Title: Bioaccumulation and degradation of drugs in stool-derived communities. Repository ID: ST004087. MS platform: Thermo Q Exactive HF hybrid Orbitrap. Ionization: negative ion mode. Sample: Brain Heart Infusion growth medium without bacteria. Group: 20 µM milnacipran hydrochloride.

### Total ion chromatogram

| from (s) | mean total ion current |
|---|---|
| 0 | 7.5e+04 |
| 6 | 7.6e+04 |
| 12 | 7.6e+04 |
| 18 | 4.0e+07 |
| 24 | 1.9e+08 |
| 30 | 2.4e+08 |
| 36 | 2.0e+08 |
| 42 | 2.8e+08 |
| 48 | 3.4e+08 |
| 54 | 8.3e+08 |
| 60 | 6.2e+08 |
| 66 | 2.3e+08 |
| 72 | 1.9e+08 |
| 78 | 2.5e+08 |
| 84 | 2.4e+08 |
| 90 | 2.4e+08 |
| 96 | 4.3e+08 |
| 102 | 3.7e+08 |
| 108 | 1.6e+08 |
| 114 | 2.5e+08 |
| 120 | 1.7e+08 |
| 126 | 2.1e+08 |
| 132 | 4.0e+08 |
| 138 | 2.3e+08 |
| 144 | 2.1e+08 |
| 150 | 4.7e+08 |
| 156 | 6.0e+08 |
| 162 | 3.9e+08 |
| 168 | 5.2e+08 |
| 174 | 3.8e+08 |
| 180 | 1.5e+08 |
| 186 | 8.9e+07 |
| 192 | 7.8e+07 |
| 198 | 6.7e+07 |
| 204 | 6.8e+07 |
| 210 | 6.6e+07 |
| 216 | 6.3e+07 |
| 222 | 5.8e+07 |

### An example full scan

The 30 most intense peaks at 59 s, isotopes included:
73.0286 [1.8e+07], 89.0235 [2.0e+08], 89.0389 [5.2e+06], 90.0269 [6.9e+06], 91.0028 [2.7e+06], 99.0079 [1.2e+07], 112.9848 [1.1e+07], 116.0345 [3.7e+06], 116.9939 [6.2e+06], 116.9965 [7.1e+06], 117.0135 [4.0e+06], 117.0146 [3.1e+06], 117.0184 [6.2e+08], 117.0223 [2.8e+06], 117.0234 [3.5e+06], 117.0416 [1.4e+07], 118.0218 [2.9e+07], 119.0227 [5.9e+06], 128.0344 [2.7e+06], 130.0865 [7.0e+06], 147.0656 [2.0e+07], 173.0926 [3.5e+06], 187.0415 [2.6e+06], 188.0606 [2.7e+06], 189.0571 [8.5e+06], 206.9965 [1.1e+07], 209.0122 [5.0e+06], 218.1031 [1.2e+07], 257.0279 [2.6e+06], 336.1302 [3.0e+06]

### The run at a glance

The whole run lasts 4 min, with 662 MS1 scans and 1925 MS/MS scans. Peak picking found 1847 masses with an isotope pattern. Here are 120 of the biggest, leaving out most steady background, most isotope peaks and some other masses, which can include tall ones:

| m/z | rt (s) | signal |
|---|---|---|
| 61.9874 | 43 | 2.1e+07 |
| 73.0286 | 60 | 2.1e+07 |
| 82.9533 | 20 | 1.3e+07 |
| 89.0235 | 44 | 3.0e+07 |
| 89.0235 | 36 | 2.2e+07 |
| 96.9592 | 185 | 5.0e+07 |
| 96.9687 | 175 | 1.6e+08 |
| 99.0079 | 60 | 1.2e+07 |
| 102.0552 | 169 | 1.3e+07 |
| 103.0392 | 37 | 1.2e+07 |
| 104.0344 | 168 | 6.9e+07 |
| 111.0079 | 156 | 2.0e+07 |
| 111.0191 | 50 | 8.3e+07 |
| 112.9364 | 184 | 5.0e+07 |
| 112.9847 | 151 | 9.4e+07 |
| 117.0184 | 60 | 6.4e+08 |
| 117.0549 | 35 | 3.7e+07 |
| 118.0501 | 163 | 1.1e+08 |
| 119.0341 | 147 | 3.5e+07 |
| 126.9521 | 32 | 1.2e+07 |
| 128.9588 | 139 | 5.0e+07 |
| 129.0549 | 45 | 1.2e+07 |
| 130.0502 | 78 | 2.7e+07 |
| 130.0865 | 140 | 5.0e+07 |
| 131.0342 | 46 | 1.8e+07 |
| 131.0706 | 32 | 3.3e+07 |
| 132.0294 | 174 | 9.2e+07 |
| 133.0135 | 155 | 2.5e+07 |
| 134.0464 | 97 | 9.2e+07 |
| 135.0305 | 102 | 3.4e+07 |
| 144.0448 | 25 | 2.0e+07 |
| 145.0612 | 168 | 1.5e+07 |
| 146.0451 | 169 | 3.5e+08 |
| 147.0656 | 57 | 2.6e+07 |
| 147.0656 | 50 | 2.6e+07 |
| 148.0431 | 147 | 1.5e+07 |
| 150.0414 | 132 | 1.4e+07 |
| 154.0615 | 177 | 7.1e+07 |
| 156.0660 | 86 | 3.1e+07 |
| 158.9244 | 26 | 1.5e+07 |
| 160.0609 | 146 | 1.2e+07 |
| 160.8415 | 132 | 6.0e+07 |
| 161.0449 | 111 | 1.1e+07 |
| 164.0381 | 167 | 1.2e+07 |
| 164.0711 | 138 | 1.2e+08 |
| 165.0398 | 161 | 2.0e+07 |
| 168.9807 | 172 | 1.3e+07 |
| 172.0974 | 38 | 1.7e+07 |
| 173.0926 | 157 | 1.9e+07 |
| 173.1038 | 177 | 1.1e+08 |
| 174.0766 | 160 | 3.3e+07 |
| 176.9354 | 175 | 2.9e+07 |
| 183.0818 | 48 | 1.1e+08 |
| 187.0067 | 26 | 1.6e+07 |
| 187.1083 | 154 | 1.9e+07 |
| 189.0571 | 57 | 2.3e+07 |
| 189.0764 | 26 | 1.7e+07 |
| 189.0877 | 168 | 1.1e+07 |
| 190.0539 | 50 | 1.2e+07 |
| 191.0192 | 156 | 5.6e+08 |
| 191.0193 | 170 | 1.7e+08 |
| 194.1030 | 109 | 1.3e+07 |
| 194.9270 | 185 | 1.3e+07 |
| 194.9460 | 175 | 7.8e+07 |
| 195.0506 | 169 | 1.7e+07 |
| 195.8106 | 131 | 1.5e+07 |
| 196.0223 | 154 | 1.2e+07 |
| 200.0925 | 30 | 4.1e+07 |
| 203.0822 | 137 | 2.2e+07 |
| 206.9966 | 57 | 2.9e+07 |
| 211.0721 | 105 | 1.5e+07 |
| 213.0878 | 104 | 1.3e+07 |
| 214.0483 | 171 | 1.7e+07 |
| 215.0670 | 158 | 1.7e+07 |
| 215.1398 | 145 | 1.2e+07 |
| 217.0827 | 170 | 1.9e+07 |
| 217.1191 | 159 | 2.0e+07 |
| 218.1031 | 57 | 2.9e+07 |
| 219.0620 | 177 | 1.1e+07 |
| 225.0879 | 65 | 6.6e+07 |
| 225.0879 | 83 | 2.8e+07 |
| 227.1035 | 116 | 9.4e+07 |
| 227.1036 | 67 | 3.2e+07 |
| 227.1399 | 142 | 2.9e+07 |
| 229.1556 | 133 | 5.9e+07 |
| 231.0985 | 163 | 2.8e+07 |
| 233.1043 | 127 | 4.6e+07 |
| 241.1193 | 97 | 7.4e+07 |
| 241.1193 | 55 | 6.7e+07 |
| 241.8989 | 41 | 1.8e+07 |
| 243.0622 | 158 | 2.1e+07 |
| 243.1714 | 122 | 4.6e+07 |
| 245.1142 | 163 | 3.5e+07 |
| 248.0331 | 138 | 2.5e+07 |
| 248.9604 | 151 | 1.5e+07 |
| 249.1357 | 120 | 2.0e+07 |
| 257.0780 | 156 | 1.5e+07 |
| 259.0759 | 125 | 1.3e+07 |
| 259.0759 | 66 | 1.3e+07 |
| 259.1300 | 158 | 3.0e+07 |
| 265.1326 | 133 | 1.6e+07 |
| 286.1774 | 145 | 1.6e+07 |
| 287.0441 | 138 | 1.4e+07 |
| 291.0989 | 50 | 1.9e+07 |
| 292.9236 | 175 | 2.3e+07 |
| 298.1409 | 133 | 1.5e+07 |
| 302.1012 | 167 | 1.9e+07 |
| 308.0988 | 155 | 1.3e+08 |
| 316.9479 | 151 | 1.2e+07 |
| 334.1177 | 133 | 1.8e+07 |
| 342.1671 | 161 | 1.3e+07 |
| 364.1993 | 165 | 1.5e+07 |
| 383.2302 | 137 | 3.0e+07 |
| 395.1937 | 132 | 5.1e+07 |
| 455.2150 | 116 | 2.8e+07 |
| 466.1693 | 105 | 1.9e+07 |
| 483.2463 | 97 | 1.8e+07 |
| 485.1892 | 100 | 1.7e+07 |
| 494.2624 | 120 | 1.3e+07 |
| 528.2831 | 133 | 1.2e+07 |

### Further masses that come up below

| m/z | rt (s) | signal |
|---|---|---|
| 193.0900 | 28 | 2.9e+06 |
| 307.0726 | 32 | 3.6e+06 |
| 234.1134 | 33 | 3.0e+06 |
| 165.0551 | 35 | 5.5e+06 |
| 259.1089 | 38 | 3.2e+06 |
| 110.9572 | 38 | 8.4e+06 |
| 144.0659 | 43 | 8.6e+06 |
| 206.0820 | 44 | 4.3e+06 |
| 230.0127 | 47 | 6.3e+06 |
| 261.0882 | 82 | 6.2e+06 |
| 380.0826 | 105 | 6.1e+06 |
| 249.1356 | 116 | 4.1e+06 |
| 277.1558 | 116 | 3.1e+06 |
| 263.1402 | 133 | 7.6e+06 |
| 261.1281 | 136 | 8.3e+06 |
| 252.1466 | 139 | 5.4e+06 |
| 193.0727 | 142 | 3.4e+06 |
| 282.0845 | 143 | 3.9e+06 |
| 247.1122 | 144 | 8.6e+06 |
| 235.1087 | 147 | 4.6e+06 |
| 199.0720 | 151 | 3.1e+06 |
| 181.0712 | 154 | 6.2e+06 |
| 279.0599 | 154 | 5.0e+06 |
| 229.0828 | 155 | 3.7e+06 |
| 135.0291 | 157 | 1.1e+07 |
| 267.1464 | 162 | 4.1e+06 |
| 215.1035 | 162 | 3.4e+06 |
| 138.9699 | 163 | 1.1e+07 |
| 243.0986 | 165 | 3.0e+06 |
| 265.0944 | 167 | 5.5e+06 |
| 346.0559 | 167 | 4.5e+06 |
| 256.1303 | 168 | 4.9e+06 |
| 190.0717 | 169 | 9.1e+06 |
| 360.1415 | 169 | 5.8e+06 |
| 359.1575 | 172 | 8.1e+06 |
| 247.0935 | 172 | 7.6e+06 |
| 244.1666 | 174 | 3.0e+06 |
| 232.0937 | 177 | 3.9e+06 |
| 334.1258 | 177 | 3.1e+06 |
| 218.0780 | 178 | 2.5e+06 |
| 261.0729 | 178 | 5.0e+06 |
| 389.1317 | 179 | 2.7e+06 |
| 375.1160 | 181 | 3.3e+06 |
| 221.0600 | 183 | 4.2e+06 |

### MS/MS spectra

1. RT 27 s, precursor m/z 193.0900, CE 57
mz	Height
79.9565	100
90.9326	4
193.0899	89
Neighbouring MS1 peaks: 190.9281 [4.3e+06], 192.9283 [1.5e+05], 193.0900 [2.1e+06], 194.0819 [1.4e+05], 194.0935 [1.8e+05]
[M-H]- of C8H18O3S; best candidate, uncertain: octane-1-sulfonic acid, CCCCCCCCS(=O)(=O)O. Likely class: Organic sulfonic acids and derivatives.
Ranked candidates for C8H18O3S [M-H]-:
66% octane-1-sulfonic acid, CCCCCCCCS(=O)(=O)O
34% not listed

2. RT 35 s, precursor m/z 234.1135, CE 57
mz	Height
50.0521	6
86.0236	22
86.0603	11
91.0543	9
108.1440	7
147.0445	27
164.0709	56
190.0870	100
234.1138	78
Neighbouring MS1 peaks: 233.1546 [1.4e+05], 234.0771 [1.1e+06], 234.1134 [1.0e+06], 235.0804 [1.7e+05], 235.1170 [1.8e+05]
Likely Phe-C4:0, CCCC(=O)NC(Cc1ccccc1)C(=O)O (C13H17NO3, [M-H]-). Likely class: Carboxylic acids and derivatives. The spectrum may be mixed.
Peaks:
86.0236 C3H4NO2-
86.0603 C4H8NO- (*NC(=O)CCC)
91.0543 C7H7- (*Cc1ccccc1)
147.0445 C9H7O2- (*C(Cc1ccccc1)C(=O)O)
164.0709 C9H10NO2- (*NC(Cc1ccccc1)C(=O)O)
190.0870 C11H12NO2-
234.1138 C13H16NO3- (precursor)
Ranked candidates for C13H17NO3 [M-H]-:
76% Phe-C4:0, CCCC(=O)NC(Cc1ccccc1)C(=O)O
10% 2-(2-methylpropanoylamino)-3-phenylpropanoic acid, CC(C)C(=O)NC(Cc1ccccc1)C(=O)O
14% not listed

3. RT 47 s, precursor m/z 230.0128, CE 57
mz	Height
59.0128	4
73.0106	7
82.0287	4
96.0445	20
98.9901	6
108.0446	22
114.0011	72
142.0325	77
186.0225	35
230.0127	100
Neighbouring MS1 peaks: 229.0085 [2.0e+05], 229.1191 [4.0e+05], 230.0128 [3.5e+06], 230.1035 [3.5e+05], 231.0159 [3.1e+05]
[M-H]- of C8H9NO5S; best candidate, uncertain: O=C(O)C1CSC2(C(=O)O)CCC(=O)N12. Likely class: Carboxylic acids and derivatives.
Peaks:
59.0128 C2H3O2-
73.0106 C3H5S-
82.0287 C4H4NO-
96.0445 C5H6NO-
98.9901 C4H3OS-
108.0446 C6H6NO-
114.0011 C4H4NOS-
142.0325 C6H8NOS-
186.0225 C7H8NO3S-
230.0127 C8H8NO5S- (precursor)
Ranked candidates for C8H9NO5S [M-H]-:
54% O=C(O)C1CSC2(C(=O)O)CCC(=O)N12
46% not listed

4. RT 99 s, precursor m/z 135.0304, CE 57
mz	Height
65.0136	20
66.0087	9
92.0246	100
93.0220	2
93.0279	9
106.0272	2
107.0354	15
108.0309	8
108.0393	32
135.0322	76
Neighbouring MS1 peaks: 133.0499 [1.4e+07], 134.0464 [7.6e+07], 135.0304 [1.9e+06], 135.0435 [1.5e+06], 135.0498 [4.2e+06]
C5H4N4O, seen as [M-H]-. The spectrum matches Hypoxanthine, O=c1[nH]cnc2[nH]cnc12 (MSI level 2).
Peaks:
65.0136 C3HN2-
92.0246 C4H2N3-
107.0354 C4H3N4-

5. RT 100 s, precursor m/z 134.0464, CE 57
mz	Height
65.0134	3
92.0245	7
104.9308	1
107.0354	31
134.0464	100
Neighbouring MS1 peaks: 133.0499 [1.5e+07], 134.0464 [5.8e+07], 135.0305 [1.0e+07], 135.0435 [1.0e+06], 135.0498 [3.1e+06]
[M-H]- of C5H5N5; best candidate, uncertain: Adenine, Nc1nc[nH]c2ncnc1-2. A better scan would help confirm this.
Peaks:
65.0134 C3HN2-
92.0245 C4H2N3-
107.0354 C4H3N4-
134.0464 C5H4N5- (precursor)
Ranked candidates for C5H5N5 [M-H]-:
61% Adenine, Nc1nc[nH]c2ncnc1-2
39% not listed

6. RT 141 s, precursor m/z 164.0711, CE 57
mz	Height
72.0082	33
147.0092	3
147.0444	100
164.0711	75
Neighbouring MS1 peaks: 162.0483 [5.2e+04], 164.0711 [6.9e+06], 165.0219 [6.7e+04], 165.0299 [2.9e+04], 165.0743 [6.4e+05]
Best structure, with high confidence: Phenylalanine, NC(Cc1ccccc1)C(=O)O (C9H11NO2, [M-H]-).
Peaks:
72.0082 C2H2NO2-
147.0444 C9H7O2-
164.0711 C9H10NO2- (precursor)
Ranked candidates for C9H11NO2 [M-H]-:
97% Phenylalanine, NC(Cc1ccccc1)C(=O)O
3% not listed

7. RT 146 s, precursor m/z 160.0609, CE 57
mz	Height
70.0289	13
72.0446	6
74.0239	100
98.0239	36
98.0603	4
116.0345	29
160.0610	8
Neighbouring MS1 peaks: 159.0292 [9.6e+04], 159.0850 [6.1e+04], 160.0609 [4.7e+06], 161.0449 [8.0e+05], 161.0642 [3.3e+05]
[M-H]- of C6H11NO4; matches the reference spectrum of CC(O)C(NC(C)=O)C(=O)O.
Peaks:
70.0289 C3H4NO-
72.0446 C3H6NO-
74.0239 C2H4NO2- glycinate
98.0239 C4H4NO2-
116.0345 C4H6NO3-
160.0610 C6H10NO4- (precursor)

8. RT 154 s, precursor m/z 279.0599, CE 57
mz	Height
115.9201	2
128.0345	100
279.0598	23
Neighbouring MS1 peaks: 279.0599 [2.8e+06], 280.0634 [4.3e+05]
Tentatively PyroGlu-Glu, O=C(O)CCC(NC(=O)C1CCC(=O)N1)C(=O)O or a related isomer (C10H14N2O6, [M+Na-2H]-). Likely class: Carboxylic acids and derivatives. This ion alone may not settle the call.
Peaks:
128.0345 C5H6NO3-
279.0598 C10H12N2NaO6- (precursor)

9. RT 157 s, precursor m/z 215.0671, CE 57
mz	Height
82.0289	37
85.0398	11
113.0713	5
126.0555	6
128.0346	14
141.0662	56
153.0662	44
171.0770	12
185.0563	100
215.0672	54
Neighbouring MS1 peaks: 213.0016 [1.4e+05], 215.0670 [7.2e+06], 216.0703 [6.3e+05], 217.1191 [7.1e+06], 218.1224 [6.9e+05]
Likely O=C1CCC(C(=O)NC(CO)C(=O)O)N1 or a close isomer (C8H12N2O5, [M-H]-). Likely class: Carboxylic acids and derivatives.
Peaks:
82.0289 C4H4NO-
85.0398 C3H5N2O-
113.0713 C5H9N2O-
126.0555 C6H8NO2-
128.0346 C5H6NO3-
141.0662 C6H9N2O2-
153.0662 C7H9N2O2-
171.0770 C7H11N2O3-
185.0563 C7H9N2O4-
215.0672 C8H11N2O5- (precursor)

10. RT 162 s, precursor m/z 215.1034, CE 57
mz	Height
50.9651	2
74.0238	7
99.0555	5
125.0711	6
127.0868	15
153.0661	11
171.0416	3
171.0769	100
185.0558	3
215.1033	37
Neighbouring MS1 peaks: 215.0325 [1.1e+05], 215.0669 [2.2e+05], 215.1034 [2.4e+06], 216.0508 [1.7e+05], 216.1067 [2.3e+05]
Likely prolylthreonine, CC(O)C(NC(=O)C1CCCN1)C(=O)O or a close isomer (C9H16N2O4, [M-H]-). Likely class: Carboxylic acids and derivatives.
Peaks:
74.0238 C2H4NO2-
99.0555 C4H7N2O-
125.0711 C6H9N2O-
127.0868 C6H11N2O-
153.0661 C7H9N2O2-
171.0769 C7H11N2O3-
215.1033 C9H15N2O4- (precursor)

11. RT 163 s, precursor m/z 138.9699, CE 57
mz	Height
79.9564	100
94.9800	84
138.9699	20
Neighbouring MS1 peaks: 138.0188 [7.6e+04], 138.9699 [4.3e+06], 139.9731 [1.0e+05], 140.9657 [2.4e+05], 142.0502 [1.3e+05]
Likely Sulfoacetic acid, O=C(O)CS(=O)(=O)O (C2H4O5S, [M-H]-).
Peaks:
94.9800 CH3O3S-
138.9699 C2H3O5S- (precursor)
Ranked candidates for C2H4O5S [M-H]-:
80% Sulfoacetic acid, O=C(O)CS(=O)(=O)O
20% not listed

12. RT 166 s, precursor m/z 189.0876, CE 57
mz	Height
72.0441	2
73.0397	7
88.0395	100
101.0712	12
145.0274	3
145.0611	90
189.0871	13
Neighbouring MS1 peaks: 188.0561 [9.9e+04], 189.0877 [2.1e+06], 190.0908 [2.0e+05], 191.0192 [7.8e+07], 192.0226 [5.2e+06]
Tentatively H-thr-ala-oh, CC(NC(=O)C(N)C(C)O)C(=O)O or a related isomer (C7H14N2O4, [M-H]-).
Peaks:
73.0397 C2H5N2O-
88.0395 C3H6NO2-
101.0712 C4H9N2O-
145.0611 C5H9N2O3-
189.0871 C7H13N2O4- (precursor)

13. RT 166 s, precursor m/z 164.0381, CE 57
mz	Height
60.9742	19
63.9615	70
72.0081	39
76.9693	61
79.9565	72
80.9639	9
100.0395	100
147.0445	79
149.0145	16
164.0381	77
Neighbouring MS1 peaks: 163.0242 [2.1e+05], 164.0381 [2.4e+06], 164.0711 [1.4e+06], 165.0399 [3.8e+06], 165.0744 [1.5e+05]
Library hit: Methionine sulfoxide; C5H11NO3S; [M-H]-; CS(=O)CCC(N)C(=O)O.
Peaks:
60.9742 CHOS-
72.0081 C2H2NO2-
76.9693 CHO2S-
80.9639 HO3S-
100.0395 C4H6NO2- (*CCC(N)C(=O)O)
164.0381 C5H10NO3S- (precursor)

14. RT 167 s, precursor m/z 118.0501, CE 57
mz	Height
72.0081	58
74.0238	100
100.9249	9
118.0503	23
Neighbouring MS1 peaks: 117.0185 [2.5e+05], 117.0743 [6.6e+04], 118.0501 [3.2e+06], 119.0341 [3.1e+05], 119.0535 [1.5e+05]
Best structure, with high confidence: threonine, CC(O)C(N)C(=O)O (C4H9NO3, [M-H]-). Likely class: Carboxylic acids and derivatives.
Peaks:
72.0081 C2H2NO2-
74.0238 C2H4NO2- glycinate
118.0503 C4H8NO3- (precursor)
Ranked candidates for C4H9NO3 [M-H]-:
93% threonine, CC(O)C(N)C(=O)O
7% not listed

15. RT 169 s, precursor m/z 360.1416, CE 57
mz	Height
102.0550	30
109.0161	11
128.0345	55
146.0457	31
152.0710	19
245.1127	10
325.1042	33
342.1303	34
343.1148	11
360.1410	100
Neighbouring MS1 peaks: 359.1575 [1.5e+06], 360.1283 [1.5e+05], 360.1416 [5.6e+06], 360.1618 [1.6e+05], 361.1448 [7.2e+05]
Tentatively Asp-Val-Glu, CC(C)C(NC(=O)C(N)CC(=O)O)C(=O)NC(CCC(=O)O)C(=O)O or a related isomer (C14H23N3O8, [M-H]-).
Peaks:
102.0550 C4H8NO2-
128.0345 C5H6NO3-
146.0457 C5H8NO4-
152.0710 C8H10NO2-
245.1127 C10H17N2O5-
325.1042 C14H17N2O7-
342.1303 C14H20N3O7-
343.1148 C14H19N2O8-
360.1410 C14H22N3O8- (precursor)

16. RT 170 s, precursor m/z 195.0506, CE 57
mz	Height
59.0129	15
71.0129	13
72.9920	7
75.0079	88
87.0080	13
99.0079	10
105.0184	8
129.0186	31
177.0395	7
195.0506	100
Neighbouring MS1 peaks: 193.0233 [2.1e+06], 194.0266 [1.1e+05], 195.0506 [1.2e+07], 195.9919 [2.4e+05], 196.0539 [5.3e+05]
Formula C6H12O7, ion [M-H]-. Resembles Gluconic acid (O=C(O)C(O)C(O)C(O)C(O)CO) but not peak for peak; possibly an isomer.
Peaks:
59.0129 C2H3O2-
71.0129 C3H3O2-
72.9920 C2HO3-
75.0079 C2H3O3-
87.0080 C3H3O3-
99.0079 C4H3O3-
129.0186 C5H5O4-
177.0395 C6H9O6-
195.0506 C6H11O7- (precursor)

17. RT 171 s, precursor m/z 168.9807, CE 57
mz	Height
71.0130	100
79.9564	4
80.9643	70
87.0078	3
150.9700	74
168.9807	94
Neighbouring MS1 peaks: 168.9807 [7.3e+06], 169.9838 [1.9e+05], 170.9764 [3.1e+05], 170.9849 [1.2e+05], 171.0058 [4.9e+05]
Likely 3-sulfolactic acid, O=C(O)C(O)CS(=O)(=O)O (C3H6O6S, [M-H]-).
Peaks:
71.0130 C3H3O2-
80.9643 HO3S-
150.9700 C3H3O5S-
168.9807 C3H5O6S- (precursor)
Ranked candidates for C3H6O6S [M-H]-:
77% 3-sulfolactic acid, O=C(O)C(O)CS(=O)(=O)O
23% not listed

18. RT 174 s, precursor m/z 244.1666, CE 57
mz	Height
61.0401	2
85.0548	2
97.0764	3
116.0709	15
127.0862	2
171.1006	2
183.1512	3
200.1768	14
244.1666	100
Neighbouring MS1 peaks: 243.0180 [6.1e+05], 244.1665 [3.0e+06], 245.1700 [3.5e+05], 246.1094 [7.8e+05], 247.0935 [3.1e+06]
Tentatively Lysylvaline, CC(C)C(NC(=O)C(N)CCCCN)C(=O)O or a related isomer (C11H23N3O3, [M-H]-). Likely class: Carboxylic acids and derivatives.
Peaks:
97.0764 C5H9N2-
116.0709 C5H10NO2-
127.0862 C6H11N2O-
171.1006 C9H15O3-
200.1768 C10H22N3O-
244.1666 C11H22N3O3- (precursor)

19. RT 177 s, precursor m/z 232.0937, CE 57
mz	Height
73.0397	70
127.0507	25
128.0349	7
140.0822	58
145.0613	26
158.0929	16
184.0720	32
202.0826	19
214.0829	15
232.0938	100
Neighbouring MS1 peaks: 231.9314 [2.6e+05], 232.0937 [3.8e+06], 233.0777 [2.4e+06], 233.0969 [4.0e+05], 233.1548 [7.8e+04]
Tentatively Ser-Gln, NC(=O)CCC(NC(=O)C(N)CO)C(=O)O or a related isomer (C8H15N3O5, [M-H]-).
Peaks:
73.0397 C2H5N2O-
127.0507 C5H7N2O2-
128.0349 C5H6NO3-
140.0822 C6H10N3O-
145.0613 C5H9N2O3-
158.0929 C6H12N3O2-
184.0720 C7H10N3O3-
202.0826 C7H12N3O4-
214.0829 C8H12N3O4-
232.0938 C8H14N3O5- (precursor)

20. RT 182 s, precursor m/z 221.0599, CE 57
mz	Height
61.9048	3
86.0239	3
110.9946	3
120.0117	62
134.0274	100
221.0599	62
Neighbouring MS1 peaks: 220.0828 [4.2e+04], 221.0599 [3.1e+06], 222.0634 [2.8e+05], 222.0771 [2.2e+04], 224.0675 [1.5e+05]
Best structure, with high confidence: Cystathionine, NC(CCSCC(N)C(=O)O)C(=O)O (C7H14N2O4S, [M-H]-). Likely class: Carboxylic acids and derivatives.
Peaks:
120.0117 C3H6NO2S-
134.0274 C4H8NO2S-
221.0599 C7H13N2O4S- (precursor)
Ranked candidates for C7H14N2O4S [M-H]-:
96% Cystathionine, NC(CCSCC(N)C(=O)O)C(=O)O
4% not listed

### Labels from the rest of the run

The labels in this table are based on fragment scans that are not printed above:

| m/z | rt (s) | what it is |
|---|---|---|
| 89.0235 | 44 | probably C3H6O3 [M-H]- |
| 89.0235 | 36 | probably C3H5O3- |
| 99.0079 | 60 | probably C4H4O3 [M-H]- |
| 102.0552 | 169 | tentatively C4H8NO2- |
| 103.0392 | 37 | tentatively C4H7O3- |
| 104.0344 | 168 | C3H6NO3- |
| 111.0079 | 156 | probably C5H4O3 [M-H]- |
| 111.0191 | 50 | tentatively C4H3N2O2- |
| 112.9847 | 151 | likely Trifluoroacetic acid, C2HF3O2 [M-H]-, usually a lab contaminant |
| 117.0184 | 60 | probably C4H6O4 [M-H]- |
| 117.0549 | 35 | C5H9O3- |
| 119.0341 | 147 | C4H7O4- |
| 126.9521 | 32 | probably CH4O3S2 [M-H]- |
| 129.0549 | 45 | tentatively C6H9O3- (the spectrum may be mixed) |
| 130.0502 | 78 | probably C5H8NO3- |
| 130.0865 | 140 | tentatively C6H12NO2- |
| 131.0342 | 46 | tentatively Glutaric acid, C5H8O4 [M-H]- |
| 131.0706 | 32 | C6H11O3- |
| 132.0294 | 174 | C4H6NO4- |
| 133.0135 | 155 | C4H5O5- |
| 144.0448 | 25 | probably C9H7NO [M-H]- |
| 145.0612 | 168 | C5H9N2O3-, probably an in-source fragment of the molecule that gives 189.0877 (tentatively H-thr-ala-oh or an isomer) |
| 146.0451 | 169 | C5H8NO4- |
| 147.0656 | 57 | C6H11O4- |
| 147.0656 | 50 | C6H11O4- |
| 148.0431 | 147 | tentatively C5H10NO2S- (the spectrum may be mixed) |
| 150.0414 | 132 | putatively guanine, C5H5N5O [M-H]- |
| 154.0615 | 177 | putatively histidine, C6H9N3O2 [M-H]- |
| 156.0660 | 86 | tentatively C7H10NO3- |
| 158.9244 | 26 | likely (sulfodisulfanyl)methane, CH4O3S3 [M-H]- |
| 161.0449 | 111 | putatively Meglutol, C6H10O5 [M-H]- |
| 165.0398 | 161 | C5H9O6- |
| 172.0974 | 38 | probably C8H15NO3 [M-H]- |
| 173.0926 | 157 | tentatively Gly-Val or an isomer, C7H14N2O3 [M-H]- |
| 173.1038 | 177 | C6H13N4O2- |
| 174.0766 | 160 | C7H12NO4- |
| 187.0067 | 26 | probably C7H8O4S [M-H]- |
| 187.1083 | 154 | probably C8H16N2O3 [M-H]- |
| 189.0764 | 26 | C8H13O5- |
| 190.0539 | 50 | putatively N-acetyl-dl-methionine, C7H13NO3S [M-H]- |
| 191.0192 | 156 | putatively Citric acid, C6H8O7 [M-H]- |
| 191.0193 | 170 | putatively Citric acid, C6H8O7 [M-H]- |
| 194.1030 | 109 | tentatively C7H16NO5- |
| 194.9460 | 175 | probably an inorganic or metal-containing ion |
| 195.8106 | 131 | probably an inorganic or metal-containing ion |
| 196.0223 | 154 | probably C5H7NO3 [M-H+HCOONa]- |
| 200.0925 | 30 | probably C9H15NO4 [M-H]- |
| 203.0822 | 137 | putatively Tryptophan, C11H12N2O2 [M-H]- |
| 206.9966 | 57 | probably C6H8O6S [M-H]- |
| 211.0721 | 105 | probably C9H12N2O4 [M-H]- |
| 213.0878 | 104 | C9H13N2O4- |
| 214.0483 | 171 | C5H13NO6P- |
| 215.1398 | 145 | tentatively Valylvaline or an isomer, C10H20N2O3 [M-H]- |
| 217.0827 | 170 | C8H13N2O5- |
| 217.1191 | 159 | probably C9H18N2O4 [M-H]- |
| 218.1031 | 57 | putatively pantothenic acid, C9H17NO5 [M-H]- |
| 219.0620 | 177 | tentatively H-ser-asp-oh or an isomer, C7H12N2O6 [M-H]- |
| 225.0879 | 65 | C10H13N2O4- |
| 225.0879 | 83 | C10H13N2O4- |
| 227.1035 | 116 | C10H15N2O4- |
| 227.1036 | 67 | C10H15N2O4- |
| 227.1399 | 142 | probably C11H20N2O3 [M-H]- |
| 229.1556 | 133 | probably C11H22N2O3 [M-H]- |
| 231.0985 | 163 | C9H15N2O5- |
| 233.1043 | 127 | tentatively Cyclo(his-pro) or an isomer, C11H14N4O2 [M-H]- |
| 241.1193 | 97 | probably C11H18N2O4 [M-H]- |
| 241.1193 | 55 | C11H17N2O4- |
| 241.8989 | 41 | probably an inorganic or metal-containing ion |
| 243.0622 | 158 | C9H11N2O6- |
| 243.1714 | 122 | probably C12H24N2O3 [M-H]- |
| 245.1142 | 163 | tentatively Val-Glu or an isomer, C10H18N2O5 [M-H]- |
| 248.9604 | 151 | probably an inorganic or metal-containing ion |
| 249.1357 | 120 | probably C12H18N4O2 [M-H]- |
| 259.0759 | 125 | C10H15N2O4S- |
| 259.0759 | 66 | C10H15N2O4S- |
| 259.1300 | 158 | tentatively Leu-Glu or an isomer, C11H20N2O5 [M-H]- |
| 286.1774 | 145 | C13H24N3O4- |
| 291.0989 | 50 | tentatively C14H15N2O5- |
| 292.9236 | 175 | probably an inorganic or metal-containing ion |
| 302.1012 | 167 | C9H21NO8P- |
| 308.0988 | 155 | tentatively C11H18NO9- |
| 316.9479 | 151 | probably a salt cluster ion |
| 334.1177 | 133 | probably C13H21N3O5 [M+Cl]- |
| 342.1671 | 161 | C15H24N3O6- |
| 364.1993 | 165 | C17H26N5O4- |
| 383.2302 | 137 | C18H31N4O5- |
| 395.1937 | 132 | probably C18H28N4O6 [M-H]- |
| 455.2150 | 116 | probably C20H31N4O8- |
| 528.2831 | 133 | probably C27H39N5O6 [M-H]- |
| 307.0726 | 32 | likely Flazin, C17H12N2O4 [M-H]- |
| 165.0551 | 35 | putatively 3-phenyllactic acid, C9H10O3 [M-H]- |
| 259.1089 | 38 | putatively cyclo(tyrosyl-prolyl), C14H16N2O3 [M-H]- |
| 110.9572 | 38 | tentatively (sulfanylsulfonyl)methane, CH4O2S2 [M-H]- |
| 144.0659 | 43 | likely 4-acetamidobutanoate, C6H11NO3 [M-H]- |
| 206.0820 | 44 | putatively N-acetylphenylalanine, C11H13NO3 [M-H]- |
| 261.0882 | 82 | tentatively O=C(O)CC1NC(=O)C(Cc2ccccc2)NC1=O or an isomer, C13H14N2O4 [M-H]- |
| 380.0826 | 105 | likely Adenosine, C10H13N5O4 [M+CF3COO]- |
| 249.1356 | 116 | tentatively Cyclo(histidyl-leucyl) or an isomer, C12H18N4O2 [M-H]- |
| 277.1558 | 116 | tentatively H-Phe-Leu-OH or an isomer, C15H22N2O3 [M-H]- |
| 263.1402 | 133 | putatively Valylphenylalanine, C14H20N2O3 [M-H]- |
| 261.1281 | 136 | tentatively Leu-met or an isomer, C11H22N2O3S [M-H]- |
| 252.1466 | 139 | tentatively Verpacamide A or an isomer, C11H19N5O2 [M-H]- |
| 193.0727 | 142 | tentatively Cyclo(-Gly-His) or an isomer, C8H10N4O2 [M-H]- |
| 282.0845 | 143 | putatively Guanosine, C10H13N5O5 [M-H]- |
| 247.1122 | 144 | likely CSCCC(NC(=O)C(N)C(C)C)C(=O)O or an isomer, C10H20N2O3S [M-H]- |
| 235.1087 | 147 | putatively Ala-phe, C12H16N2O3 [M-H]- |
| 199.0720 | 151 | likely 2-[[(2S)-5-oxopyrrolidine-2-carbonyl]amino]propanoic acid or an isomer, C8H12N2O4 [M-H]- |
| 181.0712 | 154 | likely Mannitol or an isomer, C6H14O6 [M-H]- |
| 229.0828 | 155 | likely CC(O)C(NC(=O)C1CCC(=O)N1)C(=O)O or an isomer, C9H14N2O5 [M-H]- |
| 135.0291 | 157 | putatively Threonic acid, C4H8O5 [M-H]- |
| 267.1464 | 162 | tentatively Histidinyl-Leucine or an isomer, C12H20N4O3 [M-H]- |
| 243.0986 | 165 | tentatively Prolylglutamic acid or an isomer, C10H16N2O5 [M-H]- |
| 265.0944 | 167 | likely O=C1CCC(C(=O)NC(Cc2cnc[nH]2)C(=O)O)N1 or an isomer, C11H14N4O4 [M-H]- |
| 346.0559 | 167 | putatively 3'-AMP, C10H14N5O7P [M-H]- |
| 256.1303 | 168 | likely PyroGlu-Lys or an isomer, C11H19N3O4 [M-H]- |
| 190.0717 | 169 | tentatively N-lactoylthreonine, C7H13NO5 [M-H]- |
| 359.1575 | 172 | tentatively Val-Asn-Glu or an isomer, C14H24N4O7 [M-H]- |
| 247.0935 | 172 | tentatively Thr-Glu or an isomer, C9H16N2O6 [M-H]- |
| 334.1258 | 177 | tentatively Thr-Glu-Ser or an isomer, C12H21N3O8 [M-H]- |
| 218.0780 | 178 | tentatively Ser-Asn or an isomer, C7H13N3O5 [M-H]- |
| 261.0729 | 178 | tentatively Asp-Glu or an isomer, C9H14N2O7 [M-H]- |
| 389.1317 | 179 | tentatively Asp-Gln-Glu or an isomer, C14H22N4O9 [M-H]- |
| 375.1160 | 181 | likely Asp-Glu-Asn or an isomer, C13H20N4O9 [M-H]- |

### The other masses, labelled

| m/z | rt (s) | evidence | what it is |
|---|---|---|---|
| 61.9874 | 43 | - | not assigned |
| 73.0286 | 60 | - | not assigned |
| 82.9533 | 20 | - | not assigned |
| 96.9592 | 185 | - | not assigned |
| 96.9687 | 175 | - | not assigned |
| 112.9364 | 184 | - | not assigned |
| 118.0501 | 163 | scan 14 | threonine, C4H9NO3 [M-H]- |
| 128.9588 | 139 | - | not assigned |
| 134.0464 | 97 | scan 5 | tentatively Adenine, C5H5N5 [M-H]- |
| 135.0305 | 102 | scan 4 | putatively Hypoxanthine, C5H4N4O [M-H]- |
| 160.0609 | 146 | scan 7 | putatively CC(=O)NC(C(=O)O)C(C)O, C6H11NO4 [M-H]- |
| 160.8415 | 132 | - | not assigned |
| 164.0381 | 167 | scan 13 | putatively Methionine sulfoxide, C5H11NO3S [M-H]- |
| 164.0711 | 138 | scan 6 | Phenylalanine, C9H11NO2 [M-H]- |
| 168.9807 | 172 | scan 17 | likely 3-sulfolactic acid, C3H6O6S [M-H]- |
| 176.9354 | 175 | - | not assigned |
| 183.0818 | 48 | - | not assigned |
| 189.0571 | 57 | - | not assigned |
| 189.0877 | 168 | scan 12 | tentatively H-thr-ala-oh or an isomer, C7H14N2O4 [M-H]- |
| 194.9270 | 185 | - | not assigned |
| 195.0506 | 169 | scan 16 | tentatively Gluconic acid or an isomer, C6H12O7 [M-H]- |
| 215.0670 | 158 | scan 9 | likely O=C1CCC(C(=O)NC(CO)C(=O)O)N1 or an isomer, C8H12N2O5 [M-H]- |
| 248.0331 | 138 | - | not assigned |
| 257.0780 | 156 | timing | probably [M-H]- of the molecule that gives 279.0599 (tentatively PyroGlu-Glu or an isomer) |
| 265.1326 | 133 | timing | probably [M+Cl]- of the molecule that gives 229.1556 (C11H22N2O3) |
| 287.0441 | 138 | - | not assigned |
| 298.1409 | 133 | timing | probably [M-H]- of the molecule that gives 334.1177 (C13H21N3O5) |
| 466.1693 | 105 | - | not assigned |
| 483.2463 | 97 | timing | probably [2M-H]- of the molecule that gives 241.1193 (C11H18N2O4) |
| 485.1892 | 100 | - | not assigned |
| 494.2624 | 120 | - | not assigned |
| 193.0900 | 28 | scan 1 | tentatively octane-1-sulfonic acid, C8H18O3S [M-H]-, usually a lab contaminant |
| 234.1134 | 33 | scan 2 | likely Phe-C4:0, C13H17NO3 [M-H]- (the spectrum may be mixed) |
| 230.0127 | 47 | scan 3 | tentatively O=C(O)C1CSC2(C(=O)O)CCC(=O)N12, C8H9NO5S [M-H]- |
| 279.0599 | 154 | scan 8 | tentatively PyroGlu-Glu or an isomer, C10H14N2O6 [M+Na-2H]- |
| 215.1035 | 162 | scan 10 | likely prolylthreonine or an isomer, C9H16N2O4 [M-H]- |
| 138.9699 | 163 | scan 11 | likely Sulfoacetic acid, C2H4O5S [M-H]- |
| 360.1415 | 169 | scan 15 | tentatively Asp-Val-Glu or an isomer, C14H23N3O8 [M-H]- |
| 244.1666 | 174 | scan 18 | tentatively Lysylvaline or an isomer, C11H23N3O3 [M-H]- |
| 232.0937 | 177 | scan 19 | tentatively Ser-Gln or an isomer, C8H15N3O5 [M-H]- |
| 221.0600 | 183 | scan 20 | Cystathionine, C7H14N2O4S [M-H]- |

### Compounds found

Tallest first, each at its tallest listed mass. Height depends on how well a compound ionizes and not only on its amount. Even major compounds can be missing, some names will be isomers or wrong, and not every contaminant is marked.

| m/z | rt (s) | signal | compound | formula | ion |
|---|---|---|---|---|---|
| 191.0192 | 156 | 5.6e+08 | putatively Citric acid | C6H8O7 | [M-H]- |
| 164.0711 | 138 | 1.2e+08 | Phenylalanine | C9H11NO2 | [M-H]- |
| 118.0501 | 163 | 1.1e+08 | threonine | C4H9NO3 | [M-H]- |
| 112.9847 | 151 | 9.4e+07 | likely Trifluoroacetic acid, usually a lab contaminant | C2HF3O2 | [M-H]- |
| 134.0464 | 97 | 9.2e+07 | tentatively Adenine | C5H5N5 | [M-H]- |
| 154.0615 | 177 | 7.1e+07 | putatively histidine | C6H9N3O2 | [M-H]- |
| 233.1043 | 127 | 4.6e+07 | tentatively Cyclo(his-pro) or an isomer | C11H14N4O2 | [M-H]- |
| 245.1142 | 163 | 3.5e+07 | tentatively Val-Glu or an isomer | C10H18N2O5 | [M-H]- |
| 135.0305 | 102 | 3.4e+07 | putatively Hypoxanthine | C5H4N4O | [M-H]- |
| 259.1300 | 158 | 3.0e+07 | tentatively Leu-Glu or an isomer | C11H20N2O5 | [M-H]- |
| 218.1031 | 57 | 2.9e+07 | putatively pantothenic acid | C9H17NO5 | [M-H]- |
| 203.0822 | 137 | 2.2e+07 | putatively Tryptophan | C11H12N2O2 | [M-H]- |
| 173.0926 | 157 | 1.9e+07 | tentatively Gly-Val or an isomer | C7H14N2O3 | [M-H]- |
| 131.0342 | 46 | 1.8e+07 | tentatively Glutaric acid | C5H8O4 | [M-H]- |
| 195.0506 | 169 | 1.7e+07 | tentatively Gluconic acid or an isomer | C6H12O7 | [M-H]- |
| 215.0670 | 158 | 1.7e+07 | likely O=C1CCC(C(=O)NC(CO)C(=O)O)N1 or an isomer | C8H12N2O5 | [M-H]- |
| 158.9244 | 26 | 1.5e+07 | likely (sulfodisulfanyl)methane | CH4O3S3 | [M-H]- |
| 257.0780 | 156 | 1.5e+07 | tentatively PyroGlu-Glu or an isomer | C10H14N2O6 | probably [M-H]- |
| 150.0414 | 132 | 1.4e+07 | putatively guanine | C5H5N5O | [M-H]- |
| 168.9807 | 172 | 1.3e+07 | likely 3-sulfolactic acid | C3H6O6S | [M-H]- |
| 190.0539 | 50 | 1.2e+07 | putatively N-acetyl-dl-methionine | C7H13NO3S | [M-H]- |
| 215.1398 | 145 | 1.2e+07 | tentatively Valylvaline or an isomer | C10H20N2O3 | [M-H]- |
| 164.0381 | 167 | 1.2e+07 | putatively Methionine sulfoxide | C5H11NO3S | [M-H]- |
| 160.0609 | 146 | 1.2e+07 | putatively CC(=O)NC(C(=O)O)C(C)O | C6H11NO4 | [M-H]- |
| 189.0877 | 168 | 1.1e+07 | tentatively H-thr-ala-oh or an isomer | C7H14N2O4 | [M-H]- |
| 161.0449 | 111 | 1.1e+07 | putatively Meglutol | C6H10O5 | [M-H]- |
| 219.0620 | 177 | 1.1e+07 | tentatively H-ser-asp-oh or an isomer | C7H12N2O6 | [M-H]- |
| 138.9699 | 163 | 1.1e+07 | likely Sulfoacetic acid | C2H4O5S | [M-H]- |
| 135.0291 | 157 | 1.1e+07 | putatively Threonic acid | C4H8O5 | [M-H]- |
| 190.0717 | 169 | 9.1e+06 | tentatively N-lactoylthreonine | C7H13NO5 | [M-H]- |
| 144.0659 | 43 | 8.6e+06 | likely 4-acetamidobutanoate | C6H11NO3 | [M-H]- |
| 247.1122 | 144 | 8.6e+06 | likely CSCCC(NC(=O)C(N)C(C)C)C(=O)O or an isomer | C10H20N2O3S | [M-H]- |
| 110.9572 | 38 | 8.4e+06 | tentatively (sulfanylsulfonyl)methane | CH4O2S2 | [M-H]- |
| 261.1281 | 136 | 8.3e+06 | tentatively Leu-met or an isomer | C11H22N2O3S | [M-H]- |
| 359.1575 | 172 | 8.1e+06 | tentatively Val-Asn-Glu or an isomer | C14H24N4O7 | [M-H]- |
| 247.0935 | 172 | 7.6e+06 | tentatively Thr-Glu or an isomer | C9H16N2O6 | [M-H]- |
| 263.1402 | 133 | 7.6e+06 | putatively Valylphenylalanine | C14H20N2O3 | [M-H]- |
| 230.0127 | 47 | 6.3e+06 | tentatively O=C(O)C1CSC2(C(=O)O)CCC(=O)N12 | C8H9NO5S | [M-H]- |
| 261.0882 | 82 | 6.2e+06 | tentatively O=C(O)CC1NC(=O)C(Cc2ccccc2)NC1=O or an isomer | C13H14N2O4 | [M-H]- |
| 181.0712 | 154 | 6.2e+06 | likely Mannitol or an isomer | C6H14O6 | [M-H]- |
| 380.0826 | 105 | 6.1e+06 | likely Adenosine | C10H13N5O4 | [M+CF3COO]- |
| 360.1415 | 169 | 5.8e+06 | tentatively Asp-Val-Glu or an isomer | C14H23N3O8 | [M-H]- |
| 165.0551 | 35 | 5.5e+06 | putatively 3-phenyllactic acid | C9H10O3 | [M-H]- |
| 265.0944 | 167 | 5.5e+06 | likely O=C1CCC(C(=O)NC(Cc2cnc[nH]2)C(=O)O)N1 or an isomer | C11H14N4O4 | [M-H]- |
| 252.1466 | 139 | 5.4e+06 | tentatively Verpacamide A or an isomer | C11H19N5O2 | [M-H]- |
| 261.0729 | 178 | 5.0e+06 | tentatively Asp-Glu or an isomer | C9H14N2O7 | [M-H]- |
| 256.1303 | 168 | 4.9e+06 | likely PyroGlu-Lys or an isomer | C11H19N3O4 | [M-H]- |
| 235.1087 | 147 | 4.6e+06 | putatively Ala-phe | C12H16N2O3 | [M-H]- |
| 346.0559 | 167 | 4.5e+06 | putatively 3'-AMP | C10H14N5O7P | [M-H]- |
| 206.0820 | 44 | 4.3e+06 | putatively N-acetylphenylalanine | C11H13NO3 | [M-H]- |
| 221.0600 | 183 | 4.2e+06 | Cystathionine | C7H14N2O4S | [M-H]- |
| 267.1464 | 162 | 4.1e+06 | tentatively Histidinyl-Leucine or an isomer | C12H20N4O3 | [M-H]- |
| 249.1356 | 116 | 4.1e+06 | tentatively Cyclo(histidyl-leucyl) or an isomer | C12H18N4O2 | [M-H]- |
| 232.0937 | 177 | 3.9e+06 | tentatively Ser-Gln or an isomer | C8H15N3O5 | [M-H]- |
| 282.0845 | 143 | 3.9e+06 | putatively Guanosine | C10H13N5O5 | [M-H]- |
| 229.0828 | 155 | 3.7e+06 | likely CC(O)C(NC(=O)C1CCC(=O)N1)C(=O)O or an isomer | C9H14N2O5 | [M-H]- |
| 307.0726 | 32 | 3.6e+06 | likely Flazin | C17H12N2O4 | [M-H]- |
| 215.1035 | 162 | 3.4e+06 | likely prolylthreonine or an isomer | C9H16N2O4 | [M-H]- |
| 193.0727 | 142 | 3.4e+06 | tentatively Cyclo(-Gly-His) or an isomer | C8H10N4O2 | [M-H]- |
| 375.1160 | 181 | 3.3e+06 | likely Asp-Glu-Asn or an isomer | C13H20N4O9 | [M-H]- |
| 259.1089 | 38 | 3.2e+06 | putatively cyclo(tyrosyl-prolyl) | C14H16N2O3 | [M-H]- |
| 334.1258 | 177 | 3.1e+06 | tentatively Thr-Glu-Ser or an isomer | C12H21N3O8 | [M-H]- |
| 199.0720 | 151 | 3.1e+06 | likely 2-[[(2S)-5-oxopyrrolidine-2-carbonyl]amino]propanoic acid or an isomer | C8H12N2O4 | [M-H]- |
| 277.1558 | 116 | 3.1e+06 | tentatively H-Phe-Leu-OH or an isomer | C15H22N2O3 | [M-H]- |
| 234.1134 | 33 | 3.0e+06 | likely Phe-C4:0 (the spectrum may be mixed) | C13H17NO3 | [M-H]- |
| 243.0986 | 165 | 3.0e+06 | tentatively Prolylglutamic acid or an isomer | C10H16N2O5 | [M-H]- |
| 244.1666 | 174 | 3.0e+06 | tentatively Lysylvaline or an isomer | C11H23N3O3 | [M-H]- |
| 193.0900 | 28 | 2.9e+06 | tentatively octane-1-sulfonic acid, usually a lab contaminant | C8H18O3S | [M-H]- |
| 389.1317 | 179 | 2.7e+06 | tentatively Asp-Gln-Glu or an isomer | C14H22N4O9 | [M-H]- |
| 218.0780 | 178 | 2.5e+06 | tentatively Ser-Asn or an isomer | C7H13N3O5 | [M-H]- |